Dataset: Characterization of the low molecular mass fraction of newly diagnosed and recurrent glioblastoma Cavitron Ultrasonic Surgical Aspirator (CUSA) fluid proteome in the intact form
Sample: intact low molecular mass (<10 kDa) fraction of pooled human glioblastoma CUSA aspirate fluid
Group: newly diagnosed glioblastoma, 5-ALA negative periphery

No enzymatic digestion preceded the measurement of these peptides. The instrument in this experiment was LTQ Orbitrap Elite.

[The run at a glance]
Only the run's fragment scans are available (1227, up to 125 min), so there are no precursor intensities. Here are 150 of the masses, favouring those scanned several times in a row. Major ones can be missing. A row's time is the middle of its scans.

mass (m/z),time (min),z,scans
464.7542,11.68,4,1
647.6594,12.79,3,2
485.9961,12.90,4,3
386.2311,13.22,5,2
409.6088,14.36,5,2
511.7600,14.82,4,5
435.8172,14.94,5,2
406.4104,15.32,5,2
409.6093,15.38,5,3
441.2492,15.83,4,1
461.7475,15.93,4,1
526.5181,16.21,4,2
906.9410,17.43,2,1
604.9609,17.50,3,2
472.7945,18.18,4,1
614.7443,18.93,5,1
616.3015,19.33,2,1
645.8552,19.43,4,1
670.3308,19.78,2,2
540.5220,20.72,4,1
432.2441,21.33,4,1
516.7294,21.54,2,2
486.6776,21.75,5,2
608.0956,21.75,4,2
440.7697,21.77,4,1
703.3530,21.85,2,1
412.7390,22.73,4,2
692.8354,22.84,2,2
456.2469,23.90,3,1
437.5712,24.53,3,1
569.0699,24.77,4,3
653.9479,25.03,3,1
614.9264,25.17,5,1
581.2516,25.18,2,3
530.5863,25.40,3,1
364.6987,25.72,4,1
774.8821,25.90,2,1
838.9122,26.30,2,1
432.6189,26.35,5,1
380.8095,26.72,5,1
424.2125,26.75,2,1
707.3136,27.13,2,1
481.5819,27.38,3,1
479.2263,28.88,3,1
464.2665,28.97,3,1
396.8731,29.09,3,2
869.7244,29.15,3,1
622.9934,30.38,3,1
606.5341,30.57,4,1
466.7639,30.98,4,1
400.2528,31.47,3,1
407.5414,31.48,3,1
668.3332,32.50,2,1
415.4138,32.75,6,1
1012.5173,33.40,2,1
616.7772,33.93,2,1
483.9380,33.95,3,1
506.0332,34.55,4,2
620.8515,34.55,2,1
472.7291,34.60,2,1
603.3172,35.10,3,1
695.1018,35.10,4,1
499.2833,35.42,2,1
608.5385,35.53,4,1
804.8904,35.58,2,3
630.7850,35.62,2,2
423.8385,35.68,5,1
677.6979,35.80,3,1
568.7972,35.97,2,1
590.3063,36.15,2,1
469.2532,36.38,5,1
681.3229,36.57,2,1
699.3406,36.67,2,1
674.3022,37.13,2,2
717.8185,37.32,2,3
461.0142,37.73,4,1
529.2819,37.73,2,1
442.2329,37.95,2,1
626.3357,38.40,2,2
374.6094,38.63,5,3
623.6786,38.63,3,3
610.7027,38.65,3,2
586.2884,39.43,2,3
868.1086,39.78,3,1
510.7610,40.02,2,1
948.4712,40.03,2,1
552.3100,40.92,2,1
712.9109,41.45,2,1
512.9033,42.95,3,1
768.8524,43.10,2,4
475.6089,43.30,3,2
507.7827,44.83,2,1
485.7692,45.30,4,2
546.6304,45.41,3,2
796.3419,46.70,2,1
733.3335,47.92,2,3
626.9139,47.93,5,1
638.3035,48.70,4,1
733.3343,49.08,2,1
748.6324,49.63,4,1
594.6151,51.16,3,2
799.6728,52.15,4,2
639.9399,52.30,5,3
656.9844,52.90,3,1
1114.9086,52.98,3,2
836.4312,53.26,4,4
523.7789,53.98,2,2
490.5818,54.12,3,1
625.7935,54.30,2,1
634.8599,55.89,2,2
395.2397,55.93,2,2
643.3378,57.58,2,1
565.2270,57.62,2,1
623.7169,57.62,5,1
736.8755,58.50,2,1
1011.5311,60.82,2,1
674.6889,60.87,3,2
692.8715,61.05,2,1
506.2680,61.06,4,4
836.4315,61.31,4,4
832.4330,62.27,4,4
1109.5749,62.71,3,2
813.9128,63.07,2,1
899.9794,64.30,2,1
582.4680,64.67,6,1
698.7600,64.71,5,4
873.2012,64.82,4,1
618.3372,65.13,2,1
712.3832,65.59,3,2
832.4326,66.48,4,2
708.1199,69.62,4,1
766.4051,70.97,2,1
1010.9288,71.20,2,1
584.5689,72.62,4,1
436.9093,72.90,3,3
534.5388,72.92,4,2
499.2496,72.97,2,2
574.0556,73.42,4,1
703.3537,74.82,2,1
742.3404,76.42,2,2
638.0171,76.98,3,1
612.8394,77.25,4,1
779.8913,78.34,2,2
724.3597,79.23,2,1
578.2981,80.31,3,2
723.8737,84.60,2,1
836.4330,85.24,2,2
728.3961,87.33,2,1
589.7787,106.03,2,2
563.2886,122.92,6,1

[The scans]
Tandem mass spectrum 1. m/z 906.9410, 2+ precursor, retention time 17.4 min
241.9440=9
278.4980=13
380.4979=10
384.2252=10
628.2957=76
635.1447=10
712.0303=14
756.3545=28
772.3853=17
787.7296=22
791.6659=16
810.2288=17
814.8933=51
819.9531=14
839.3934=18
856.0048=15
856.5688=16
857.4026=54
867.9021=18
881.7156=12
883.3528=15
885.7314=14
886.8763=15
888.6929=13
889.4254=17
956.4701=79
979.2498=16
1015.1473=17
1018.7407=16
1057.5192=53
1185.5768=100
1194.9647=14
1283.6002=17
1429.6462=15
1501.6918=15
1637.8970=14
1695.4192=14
Peak annotations: b4 = 384.2252, b6 = 628.2957, b8 = 756.3545, y7 = 772.3853, y16²⁺ = 814.8933, b9-H2O = 839.3934, b9 = 857.4026, y9 = 956.4701, y10 = 1057.5192, y12 = 1185.5768, y14 = 1429.6462
Interpretation: SPKAEDGATPSPSNETPK
How sure: highly likely, 90%

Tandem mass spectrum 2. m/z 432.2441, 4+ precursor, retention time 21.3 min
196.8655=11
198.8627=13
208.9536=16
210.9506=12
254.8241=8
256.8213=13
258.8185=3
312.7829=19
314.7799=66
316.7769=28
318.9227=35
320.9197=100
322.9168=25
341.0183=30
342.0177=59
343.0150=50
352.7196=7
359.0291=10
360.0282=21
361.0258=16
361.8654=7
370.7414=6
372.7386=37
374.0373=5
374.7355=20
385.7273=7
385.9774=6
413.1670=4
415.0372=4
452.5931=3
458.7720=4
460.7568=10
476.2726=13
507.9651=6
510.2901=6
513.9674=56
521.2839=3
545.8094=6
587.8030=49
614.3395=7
Peak annotations: y7²⁺ = 352.7196, y15⁴⁺ = 385.7273, y15⁴⁺+i = 385.9774, y13³⁺ = 452.5931, y9²⁺ = 460.7568, y14³⁺ = 476.2726, y10²⁺ = 510.2901, y15³⁺ = 513.9674, y11²⁺ = 545.8094, y12²⁺ = 614.3395
Interpretation: GELAKHAVSEGTKAVTK
How sure: highly likely, 90%

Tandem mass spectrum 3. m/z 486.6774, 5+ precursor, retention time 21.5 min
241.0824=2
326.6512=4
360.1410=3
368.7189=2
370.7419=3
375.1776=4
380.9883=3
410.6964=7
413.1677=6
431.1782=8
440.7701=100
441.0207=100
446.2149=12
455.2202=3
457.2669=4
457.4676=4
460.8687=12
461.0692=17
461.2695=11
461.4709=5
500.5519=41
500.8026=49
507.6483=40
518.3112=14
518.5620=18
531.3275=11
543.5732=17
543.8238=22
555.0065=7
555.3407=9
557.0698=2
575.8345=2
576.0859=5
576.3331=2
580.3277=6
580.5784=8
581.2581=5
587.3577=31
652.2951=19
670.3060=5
Peak annotations: b2-H2O = 241.0824, b3 = 360.1410, b4-H2O = 413.1677, b4 = 431.1782, y23⁵⁺ = 460.8687, y23⁵⁺+i = 461.0692, y23⁵⁺+2i = 461.2695, y23⁵⁺+3i = 461.4709, y14³⁺ = 507.6483, y15³⁺ = 531.3275, y16³⁺ = 555.0065, y16³⁺+i = 555.3407, b6-H2O = 581.2581, y17³⁺ = 587.3577, b7-H2O = 652.2951, b7 = 670.3060
Interpretation: [+42.0106]-SETAPAAPAAPAPAEKTPVKKKAR
How sure: highly likely, 90%

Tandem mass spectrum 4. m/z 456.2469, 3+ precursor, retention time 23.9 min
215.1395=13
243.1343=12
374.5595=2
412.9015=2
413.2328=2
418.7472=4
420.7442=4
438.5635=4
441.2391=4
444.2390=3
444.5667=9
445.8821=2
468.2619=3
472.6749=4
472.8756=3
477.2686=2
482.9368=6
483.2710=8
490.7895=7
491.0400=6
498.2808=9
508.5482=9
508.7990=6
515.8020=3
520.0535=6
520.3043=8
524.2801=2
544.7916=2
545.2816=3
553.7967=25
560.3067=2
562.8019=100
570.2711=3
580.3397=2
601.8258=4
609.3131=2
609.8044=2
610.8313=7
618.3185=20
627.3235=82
Peak annotations: a2 = 215.1395, b2 = 243.1343, y8²⁺ = 498.2808, y9-H2O²⁺ = 553.7967, b9²⁺ = 560.3067, y9²⁺ = 562.8019, b10-H2O²⁺ = 601.8258, b10²⁺ = 610.8313, y10-H2O²⁺ = 618.3185, y10²⁺ = 627.3235
Interpretation: LEEYTKKLNTQ
How sure: almost certain, 99%

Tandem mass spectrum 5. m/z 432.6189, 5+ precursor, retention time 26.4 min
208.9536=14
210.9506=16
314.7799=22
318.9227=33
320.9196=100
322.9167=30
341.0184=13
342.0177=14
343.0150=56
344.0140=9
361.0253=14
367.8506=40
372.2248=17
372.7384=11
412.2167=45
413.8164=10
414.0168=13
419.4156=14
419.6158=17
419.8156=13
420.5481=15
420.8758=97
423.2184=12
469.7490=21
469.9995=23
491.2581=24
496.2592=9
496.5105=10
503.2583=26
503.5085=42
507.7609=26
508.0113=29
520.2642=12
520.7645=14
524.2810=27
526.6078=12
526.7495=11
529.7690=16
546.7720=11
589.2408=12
Peak annotations: y9³⁺ = 367.8506, y12³⁺ = 491.2581, y8²⁺ = 507.7609, b9-H2O²⁺ = 520.7645, y13³⁺ = 524.2810, b9²⁺ = 529.7690, b5 = 589.2408
Interpretation: MRDGEVIKESKQEHKDVM
How sure: about even, 60%

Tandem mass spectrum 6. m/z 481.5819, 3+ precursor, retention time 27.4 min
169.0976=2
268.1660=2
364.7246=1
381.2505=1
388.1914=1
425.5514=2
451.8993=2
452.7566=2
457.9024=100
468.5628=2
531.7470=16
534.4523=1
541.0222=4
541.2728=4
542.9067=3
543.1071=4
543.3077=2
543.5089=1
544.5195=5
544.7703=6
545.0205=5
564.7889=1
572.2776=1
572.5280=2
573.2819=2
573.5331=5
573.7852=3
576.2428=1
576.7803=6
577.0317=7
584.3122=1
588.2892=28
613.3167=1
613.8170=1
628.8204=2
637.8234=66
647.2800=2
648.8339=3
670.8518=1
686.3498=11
Peak annotations: b2 = 169.0976, b3 = 268.1660, b4 = 381.2505, y6²⁺ = 388.1914, y11³⁺ = 425.5514, y12³⁺ = 457.9024, y9²⁺ = 531.7470, y4 = 576.2428, b11²⁺ = 584.3122, y10²⁺ = 588.2892, y11-H2O²⁺ = 628.8204, y11²⁺ = 637.8234, y5 = 647.2800, b12²⁺ = 648.8339, y12²⁺ = 686.3498
Interpretation: APVISAEKAYHEQ
How sure: almost certain, 99%

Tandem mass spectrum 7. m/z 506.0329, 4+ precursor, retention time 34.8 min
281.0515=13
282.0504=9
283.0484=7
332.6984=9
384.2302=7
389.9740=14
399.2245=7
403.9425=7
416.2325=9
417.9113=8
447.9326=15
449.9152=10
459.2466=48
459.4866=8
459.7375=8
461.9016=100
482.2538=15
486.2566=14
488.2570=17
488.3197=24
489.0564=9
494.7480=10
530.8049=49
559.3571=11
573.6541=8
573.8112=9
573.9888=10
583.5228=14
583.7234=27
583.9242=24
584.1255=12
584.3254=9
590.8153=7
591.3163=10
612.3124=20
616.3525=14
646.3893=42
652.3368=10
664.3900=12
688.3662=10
Peak annotations: b4-NH3 = 399.2245, b10³⁺ = 416.2325, b11³⁺ = 459.2466, b12³⁺ = 488.2570, y4 = 488.3197, b9²⁺ = 530.8049, y5 = 559.3571, y14³⁺ = 573.6541, y14³⁺+i = 573.9888, y15³⁺ = 616.3525, y6 = 646.3893, b11²⁺ = 688.3662
Interpretation: SSKITHRIHWESASLLR
How sure: highly likely, 90%

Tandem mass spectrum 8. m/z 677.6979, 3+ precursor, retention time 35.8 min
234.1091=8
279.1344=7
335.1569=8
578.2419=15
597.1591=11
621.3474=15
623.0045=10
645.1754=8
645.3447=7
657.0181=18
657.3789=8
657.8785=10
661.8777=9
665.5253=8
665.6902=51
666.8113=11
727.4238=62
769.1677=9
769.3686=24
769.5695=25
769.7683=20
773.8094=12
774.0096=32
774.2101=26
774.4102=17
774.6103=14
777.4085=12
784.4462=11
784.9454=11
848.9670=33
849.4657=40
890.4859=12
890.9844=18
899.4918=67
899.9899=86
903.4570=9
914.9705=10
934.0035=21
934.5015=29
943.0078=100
Peak annotations: y2 = 234.1091, y3 = 335.1569, y5 = 578.2419, b11²⁺ = 621.3474, b12-H2O²⁺ = 661.8777, b13²⁺ = 727.4238, b14²⁺ = 784.4462, b14²⁺+i = 784.9454, b15²⁺ = 848.9670, b15²⁺+i = 849.4657, b16-H2O²⁺ = 890.4859, b16-NH3²⁺ = 890.9844, b16²⁺ = 899.4918, b16²⁺+i = 899.9899, b17-H2O²⁺ = 934.0035, b17-NH3²⁺ = 934.5015, b17²⁺ = 943.0078
Interpretation: LIKTVETRDGQVINETSQ
How sure: highly likely, 90%

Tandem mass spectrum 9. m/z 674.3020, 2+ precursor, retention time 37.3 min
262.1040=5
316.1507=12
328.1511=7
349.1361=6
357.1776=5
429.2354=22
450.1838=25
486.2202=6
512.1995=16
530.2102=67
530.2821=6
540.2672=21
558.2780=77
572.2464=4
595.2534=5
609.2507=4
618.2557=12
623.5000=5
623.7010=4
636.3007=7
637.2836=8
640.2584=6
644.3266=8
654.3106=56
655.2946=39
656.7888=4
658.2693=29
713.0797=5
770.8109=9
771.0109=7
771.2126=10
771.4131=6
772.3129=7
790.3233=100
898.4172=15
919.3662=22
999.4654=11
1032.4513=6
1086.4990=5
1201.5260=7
Peak annotations: y2 = 262.1040, b3 = 316.1507, int(PET) = 328.1511, y3 = 349.1361, int(IEN) = 357.1776, b4 = 429.2354, y4 = 450.1838, int(EIEN) = 486.2202, int(PETSD) = 530.2102, a5 = 530.2821, b5-H2O = 540.2672, b5 = 558.2780, b6-H2O = 654.3106, b6-NH3 = 655.2946, y6-H2O = 658.2693, y7-H2O = 772.3129, y7 = 790.3233, b8 = 898.4172, y8 = 919.3662, b9 = 999.4654, y9 = 1032.4513, b10 = 1086.4990, b11 = 1201.5260
Interpretation: SVEIENPETSDQ
How sure: almost certain, 99%

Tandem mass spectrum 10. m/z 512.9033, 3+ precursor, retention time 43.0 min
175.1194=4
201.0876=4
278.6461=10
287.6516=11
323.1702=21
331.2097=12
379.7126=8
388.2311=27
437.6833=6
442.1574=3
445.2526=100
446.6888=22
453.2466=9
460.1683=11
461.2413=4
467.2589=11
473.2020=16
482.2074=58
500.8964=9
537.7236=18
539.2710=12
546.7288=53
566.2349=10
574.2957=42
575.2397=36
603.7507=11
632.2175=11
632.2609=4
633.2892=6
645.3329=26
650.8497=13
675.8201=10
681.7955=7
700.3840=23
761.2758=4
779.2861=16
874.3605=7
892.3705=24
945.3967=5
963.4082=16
Peak annotations: y1 = 175.1194, int(AE) = 201.0876, y6-H2O²⁺ = 278.6461, y6²⁺ = 287.6516, y7²⁺ = 323.1702, y3 = 331.2097, y8²⁺ = 379.7126, y4 = 388.2311, b5-H2O = 442.1574, y5 = 445.2526, y9²⁺ = 453.2466, b5 = 460.1683, int(FLAE) = 461.2413, y11²⁺ = 539.2710, y6 = 574.2957, b7 = 632.2175, y7 = 645.3329, y14²⁺ = 675.8201, b8-H2O = 761.2758, b8 = 779.2861, b9-H2O = 874.3605, b9 = 892.3705, b10-H2O = 945.3967, b10 = 963.4082
Interpretation: ADSGEGDFLAEGGGVR
How sure: almost certain, 99%

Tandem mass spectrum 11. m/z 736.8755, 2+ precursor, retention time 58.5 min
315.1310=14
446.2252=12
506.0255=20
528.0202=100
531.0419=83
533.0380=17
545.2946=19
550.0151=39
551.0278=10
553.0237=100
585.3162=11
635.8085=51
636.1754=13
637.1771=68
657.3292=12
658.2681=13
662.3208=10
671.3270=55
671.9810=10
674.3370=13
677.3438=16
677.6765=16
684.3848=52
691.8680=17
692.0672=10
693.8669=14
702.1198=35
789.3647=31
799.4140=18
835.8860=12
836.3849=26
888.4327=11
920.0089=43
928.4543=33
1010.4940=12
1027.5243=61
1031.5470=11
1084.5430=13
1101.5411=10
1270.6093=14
Peak annotations: int(GGEA) = 315.1310, y5 = 446.2252, y6 = 545.2946, b5 = 585.3162, b12²⁺ = 635.8085, b13-H2O²⁺ = 662.3208, b13²⁺ = 671.3270, y7 = 674.3370, b6 = 684.3848, y8 = 789.3647, b7 = 799.4140, y9 = 888.4327, b8 = 928.4543, b9-NH3 = 1010.4940, b9 = 1027.5243, b10 = 1084.5430, y11 = 1101.5411, b12 = 1270.6093
Interpretation: WGKVNVDEVGGEAL
How sure: almost certain, 99%

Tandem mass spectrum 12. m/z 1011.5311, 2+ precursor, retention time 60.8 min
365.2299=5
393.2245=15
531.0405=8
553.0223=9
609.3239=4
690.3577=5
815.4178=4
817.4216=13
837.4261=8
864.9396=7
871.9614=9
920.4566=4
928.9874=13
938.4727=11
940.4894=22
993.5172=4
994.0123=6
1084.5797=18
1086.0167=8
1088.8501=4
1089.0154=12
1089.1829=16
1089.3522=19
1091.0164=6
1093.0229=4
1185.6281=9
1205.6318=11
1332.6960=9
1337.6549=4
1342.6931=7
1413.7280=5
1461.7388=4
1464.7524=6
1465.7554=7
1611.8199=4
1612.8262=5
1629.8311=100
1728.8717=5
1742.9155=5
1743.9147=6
Peak annotations: a4 = 365.2299, b4 = 393.2245, y5 = 609.3239, b7 = 690.3577, y15²⁺ = 815.4178, y7 = 817.4216, b8 = 837.4261, b17²⁺ = 864.9396, y16²⁺ = 871.9614, b9-H2O = 920.4566, b18²⁺ = 928.9874, b9 = 938.4727, y17²⁺ = 940.4894, y10 = 1084.5797, y11 = 1185.6281, b12 = 1205.6318, y12 = 1332.6960, b13 = 1342.6931, b14 = 1413.7280, y13 = 1461.7388, y15-H2O = 1611.8199, y15-H2O+i = 1612.8262, y15 = 1629.8311, b17 = 1728.8717, y16 = 1742.9155, y16+i = 1743.9147
Interpretation: AAHLPAEFTPAVHASLDKF
How sure: almost certain, 99%

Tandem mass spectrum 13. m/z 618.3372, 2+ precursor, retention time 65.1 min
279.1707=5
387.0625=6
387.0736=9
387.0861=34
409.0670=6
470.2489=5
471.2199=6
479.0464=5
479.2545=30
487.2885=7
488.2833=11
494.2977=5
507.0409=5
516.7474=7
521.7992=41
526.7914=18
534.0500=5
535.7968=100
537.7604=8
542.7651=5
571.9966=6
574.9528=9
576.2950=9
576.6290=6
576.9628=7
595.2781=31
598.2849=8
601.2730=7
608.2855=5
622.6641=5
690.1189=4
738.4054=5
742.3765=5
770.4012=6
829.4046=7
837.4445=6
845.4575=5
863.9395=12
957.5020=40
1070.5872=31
Peak annotations: y2 = 279.1707, b10-H2O²⁺ = 470.2489, b5 = 471.2199, b10²⁺ = 479.2545, y4 = 494.2977, b11-H2O²⁺ = 526.7914, b11²⁺ = 535.7968, b8 = 742.3765, b9 = 829.4046, b10 = 957.5020, b11 = 1070.5872
Interpretation: GVDAQGTLSKIF
How sure: highly likely, 90%

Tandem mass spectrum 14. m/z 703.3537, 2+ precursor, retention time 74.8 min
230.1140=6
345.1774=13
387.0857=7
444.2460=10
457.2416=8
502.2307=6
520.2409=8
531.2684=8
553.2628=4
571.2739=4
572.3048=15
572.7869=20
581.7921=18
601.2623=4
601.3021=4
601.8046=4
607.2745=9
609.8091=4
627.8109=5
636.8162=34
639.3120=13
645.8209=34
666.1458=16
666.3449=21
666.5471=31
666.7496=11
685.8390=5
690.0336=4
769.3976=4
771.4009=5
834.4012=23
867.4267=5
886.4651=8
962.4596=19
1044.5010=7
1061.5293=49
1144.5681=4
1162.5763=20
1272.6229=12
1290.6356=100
Peak annotations: int(TQ) = 230.1140, y3 = 345.1774, y4 = 444.2460, int(QVTQ) = 457.2416, b5-H2O = 502.2307, b5 = 520.2409, y5 = 572.3048, b6 = 607.2745, b8 = 834.4012, y8 = 886.4651, b9 = 962.4596, b10-NH3 = 1044.5010, b10 = 1061.5293, b11-H2O = 1144.5681, b11 = 1162.5763, b12-H2O = 1272.6229, b12 = 1290.6356
Interpretation: DFGSLSNLQVTQP
How sure: almost certain, 99%

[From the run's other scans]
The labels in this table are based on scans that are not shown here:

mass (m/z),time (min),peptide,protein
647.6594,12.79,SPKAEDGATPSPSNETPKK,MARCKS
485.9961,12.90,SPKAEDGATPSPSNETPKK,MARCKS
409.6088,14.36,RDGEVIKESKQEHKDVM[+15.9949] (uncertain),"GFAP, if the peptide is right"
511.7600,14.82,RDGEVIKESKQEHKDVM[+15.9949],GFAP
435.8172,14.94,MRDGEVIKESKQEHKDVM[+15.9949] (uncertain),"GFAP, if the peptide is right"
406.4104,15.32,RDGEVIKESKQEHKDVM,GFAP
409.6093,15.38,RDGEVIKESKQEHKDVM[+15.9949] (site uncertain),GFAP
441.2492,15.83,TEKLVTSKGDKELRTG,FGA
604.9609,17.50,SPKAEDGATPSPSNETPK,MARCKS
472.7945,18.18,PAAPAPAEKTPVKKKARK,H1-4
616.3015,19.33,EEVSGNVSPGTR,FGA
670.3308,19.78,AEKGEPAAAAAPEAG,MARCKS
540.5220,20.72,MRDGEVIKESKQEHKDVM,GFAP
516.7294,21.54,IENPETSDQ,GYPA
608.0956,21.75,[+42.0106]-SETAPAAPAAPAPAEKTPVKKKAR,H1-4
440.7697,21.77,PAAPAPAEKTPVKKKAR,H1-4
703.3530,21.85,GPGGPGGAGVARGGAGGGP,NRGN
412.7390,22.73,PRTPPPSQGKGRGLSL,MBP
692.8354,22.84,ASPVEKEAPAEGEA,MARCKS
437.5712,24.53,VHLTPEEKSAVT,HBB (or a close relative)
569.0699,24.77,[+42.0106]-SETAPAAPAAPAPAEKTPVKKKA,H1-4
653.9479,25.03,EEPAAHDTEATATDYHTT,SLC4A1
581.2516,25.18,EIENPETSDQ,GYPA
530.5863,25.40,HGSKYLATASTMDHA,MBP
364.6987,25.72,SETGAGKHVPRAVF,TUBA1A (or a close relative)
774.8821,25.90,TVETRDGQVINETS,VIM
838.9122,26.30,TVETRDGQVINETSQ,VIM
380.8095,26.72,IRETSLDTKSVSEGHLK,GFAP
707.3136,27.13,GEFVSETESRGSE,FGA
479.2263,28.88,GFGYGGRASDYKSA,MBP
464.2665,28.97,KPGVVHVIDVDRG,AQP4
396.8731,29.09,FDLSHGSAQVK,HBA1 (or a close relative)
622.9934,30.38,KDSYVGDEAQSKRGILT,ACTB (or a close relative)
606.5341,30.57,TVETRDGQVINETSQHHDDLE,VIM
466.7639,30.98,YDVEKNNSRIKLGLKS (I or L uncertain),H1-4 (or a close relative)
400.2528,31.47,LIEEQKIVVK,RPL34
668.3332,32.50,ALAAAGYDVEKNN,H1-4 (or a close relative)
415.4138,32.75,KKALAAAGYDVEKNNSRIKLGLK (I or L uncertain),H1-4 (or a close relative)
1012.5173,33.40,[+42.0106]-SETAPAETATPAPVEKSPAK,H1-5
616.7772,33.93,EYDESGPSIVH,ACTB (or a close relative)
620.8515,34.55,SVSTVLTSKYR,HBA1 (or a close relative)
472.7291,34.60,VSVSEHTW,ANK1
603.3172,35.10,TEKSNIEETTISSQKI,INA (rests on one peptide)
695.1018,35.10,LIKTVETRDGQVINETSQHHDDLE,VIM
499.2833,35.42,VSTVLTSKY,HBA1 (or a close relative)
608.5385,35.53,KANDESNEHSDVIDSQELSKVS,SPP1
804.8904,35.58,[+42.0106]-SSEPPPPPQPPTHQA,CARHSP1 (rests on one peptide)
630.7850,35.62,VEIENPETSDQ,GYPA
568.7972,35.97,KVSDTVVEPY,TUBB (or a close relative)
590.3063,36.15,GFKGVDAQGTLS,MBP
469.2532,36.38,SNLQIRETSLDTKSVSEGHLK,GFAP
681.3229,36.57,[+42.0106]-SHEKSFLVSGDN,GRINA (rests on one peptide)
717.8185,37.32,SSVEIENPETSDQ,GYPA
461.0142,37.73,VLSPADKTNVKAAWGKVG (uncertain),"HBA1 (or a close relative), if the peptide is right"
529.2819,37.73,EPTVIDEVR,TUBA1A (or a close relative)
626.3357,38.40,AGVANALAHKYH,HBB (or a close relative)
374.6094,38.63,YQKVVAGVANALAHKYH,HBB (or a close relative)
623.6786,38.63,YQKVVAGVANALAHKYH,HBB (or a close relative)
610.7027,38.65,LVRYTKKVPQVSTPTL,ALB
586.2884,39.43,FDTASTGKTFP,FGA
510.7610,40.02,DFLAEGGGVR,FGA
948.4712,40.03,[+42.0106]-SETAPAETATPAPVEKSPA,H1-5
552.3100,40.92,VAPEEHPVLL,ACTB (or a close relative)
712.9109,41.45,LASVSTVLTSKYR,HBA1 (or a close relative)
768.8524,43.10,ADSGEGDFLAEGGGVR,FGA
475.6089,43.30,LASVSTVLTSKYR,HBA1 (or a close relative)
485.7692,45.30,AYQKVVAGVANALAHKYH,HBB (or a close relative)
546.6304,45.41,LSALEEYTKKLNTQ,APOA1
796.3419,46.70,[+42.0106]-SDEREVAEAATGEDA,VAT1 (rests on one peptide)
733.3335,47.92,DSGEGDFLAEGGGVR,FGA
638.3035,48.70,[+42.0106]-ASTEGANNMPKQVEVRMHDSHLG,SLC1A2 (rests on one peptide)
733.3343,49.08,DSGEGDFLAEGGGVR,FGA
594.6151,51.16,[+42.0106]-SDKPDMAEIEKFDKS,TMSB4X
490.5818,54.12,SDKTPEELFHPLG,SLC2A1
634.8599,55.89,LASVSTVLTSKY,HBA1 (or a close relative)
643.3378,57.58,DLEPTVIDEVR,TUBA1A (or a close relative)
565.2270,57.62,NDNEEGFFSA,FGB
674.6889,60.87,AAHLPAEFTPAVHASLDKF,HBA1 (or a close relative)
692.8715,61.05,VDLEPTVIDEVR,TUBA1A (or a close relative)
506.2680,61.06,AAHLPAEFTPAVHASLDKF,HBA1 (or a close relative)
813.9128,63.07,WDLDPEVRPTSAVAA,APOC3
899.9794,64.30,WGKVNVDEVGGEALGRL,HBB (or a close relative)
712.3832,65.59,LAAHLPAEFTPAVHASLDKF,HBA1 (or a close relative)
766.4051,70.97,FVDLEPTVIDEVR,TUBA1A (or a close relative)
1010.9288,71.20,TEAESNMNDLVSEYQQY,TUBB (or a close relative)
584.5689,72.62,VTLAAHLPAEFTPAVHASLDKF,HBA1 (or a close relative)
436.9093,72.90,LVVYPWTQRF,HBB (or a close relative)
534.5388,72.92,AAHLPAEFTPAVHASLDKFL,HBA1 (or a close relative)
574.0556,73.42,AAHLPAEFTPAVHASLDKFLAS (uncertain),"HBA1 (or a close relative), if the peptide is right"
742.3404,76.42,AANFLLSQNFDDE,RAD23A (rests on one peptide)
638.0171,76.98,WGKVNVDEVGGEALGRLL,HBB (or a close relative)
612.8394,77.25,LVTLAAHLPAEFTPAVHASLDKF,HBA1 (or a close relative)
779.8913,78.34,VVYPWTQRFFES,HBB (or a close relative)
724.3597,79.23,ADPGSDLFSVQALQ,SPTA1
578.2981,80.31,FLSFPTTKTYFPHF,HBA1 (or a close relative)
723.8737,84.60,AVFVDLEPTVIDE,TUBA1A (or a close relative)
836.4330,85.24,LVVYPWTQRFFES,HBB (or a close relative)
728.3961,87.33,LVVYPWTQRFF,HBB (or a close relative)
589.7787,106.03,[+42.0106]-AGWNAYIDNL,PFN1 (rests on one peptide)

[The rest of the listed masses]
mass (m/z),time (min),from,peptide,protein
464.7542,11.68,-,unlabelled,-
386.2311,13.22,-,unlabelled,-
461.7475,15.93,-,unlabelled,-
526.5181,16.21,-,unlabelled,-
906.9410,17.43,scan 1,SPKAEDGATPSPSNETPK,MARCKS
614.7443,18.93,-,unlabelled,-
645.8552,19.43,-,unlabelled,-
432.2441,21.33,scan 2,GELAKHAVSEGTKAVTK,H2BC9 (or a close relative)
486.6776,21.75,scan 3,[+42.0106]-SETAPAAPAAPAPAEKTPVKKKAR,H1-4
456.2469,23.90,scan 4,LEEYTKKLNTQ,APOA1
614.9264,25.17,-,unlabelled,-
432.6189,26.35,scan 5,MRDGEVIKESKQEHKDVM (uncertain),"GFAP, if the peptide is right"
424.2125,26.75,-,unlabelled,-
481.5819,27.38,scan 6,APVISAEKAYHEQ,TUBA1A (or a close relative)
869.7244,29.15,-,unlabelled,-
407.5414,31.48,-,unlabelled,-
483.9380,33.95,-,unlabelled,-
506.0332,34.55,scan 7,SSKITHRIHWESASLLR,C3
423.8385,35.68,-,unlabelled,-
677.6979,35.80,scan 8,LIKTVETRDGQVINETSQ,VIM
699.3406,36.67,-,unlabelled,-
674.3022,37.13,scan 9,SVEIENPETSDQ,GYPA
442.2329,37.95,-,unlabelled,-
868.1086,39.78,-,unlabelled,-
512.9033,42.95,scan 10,ADSGEGDFLAEGGGVR,FGA
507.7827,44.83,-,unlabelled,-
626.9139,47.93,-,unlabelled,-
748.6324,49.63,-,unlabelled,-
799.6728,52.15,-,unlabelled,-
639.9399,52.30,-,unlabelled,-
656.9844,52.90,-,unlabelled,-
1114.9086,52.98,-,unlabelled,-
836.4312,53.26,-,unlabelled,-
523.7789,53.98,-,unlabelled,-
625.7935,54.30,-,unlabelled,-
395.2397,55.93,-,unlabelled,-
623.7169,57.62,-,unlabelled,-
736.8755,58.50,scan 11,WGKVNVDEVGGEAL,HBB (or a close relative)
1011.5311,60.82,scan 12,AAHLPAEFTPAVHASLDKF,HBA1 (or a close relative)
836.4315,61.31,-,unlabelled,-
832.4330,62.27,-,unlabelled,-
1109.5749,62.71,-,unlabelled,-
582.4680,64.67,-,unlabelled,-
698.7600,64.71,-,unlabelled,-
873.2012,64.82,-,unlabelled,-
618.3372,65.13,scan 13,GVDAQGTLSKIF,MBP
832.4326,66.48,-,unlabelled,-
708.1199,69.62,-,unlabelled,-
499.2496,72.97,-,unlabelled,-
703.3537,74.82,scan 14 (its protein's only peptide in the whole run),DFGSLSNLQVTQP,RPS17 (rests on one peptide)
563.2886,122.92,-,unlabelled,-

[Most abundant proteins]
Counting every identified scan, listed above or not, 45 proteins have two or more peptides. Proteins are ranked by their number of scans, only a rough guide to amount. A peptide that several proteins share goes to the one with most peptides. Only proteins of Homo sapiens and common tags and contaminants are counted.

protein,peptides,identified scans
"Hemoglobin subunit beta (HBB, P68871)",42,355
"Myelin basic protein (MBP, P02686)",56,70
"Hemoglobin subunit alpha (HBA1, P69905)",43,67
"Glial fibrillary acidic protein (GFAP, P14136)",23,51
"Histone H1.4 (H1-4, P10412)",31,38
"Fibrinogen alpha chain (FGA, P02671)",19,30
"Tubulin alpha-1A chain (TUBA1A, Q71U36) (or a close relative)",17,20
"Actin, cytoplasmic 1 (ACTB, P60709)",19,19
"Thymosin beta-4 (TMSB4X, P62328)",13,18
"Vimentin (VIM, P08670)",13,16
"Myristoylated alanine-rich C-kinase substrate (MARCKS, P29966)",8,16
"Glycophorin-A (GYPA, P02724)",5,12
"Tubulin beta chain (TUBB, P07437)",11,11
"Glyceraldehyde-3-phosphate dehydrogenase (GAPDH, P04406)",7,7
"Neurogranin (NRGN, Q92686)",6,6
"Histone H1.5 (H1-5, P16401)",5,6
"Spectrin alpha chain, erythrocytic 1 (SPTA1, P02549)",5,5
"Dihydropyrimidinase-related protein 2 (DPYSL2, Q16555)",4,5
"Non-histone chromosomal protein HMG-17 (HMGN2, P05204)",3,5
"Solute carrier family 2, facilitated glucose transporter member 1 (SLC2A1, P11166)",3,4
"Apolipoprotein A-I (APOA1, P02647)",3,4
"Albumin (ALB, P02768)",2,4
"CD99 antigen (CD99, P14209)",3,3
"Apolipoprotein C-III (APOC3, P02656)",3,3
"Aquaporin-4 (AQP4, P55087)",3,3
"Ankyrin-1 (ANK1, P16157)",3,3
"Stathmin (STMN1, P16949)",3,3
"Band 3 anion transport protein (SLC4A1, P02730)",2,3
"Complement C3 (C3, P01024)",2,3
"Protein NDRG2 (NDRG2, Q9UN36)",2,3
"Actin, cytoplasmic 2 (ACTG1, P63261)",2,2
"Apolipoprotein A-II (APOA2, P02652)",2,2
"Heterogeneous nuclear ribonucleoprotein U (HNRNPU, Q00839)",2,2
"Microtubule-associated protein tau (MAPT, P10636)",2,2
"Prothrombin (F2, P00734)",2,2
"Histone H2B type 1-H (H2BC9, Q93079) (or a close relative)",2,2
"Spectrin beta chain, erythrocytic (SPTB, P11277)",2,2
"Fibrinogen beta chain (FGB, P02675)",2,2
"Osteopontin (SPP1, P10451)",2,2
"Neurofilament medium polypeptide (NEFM, P07197)",2,2
"Cytochrome c oxidase subunit 6B1 (COX6B1, P14854)",2,2
"Annexin A1 (ANXA1, P04083)",2,2
"Microtubule-associated protein 4 (MAP4, P27816)",2,2
"Histone H1.2 (H1-2, P16403)",2,2
"Large ribosomal subunit protein eL34 (RPL34, P49207)",2,2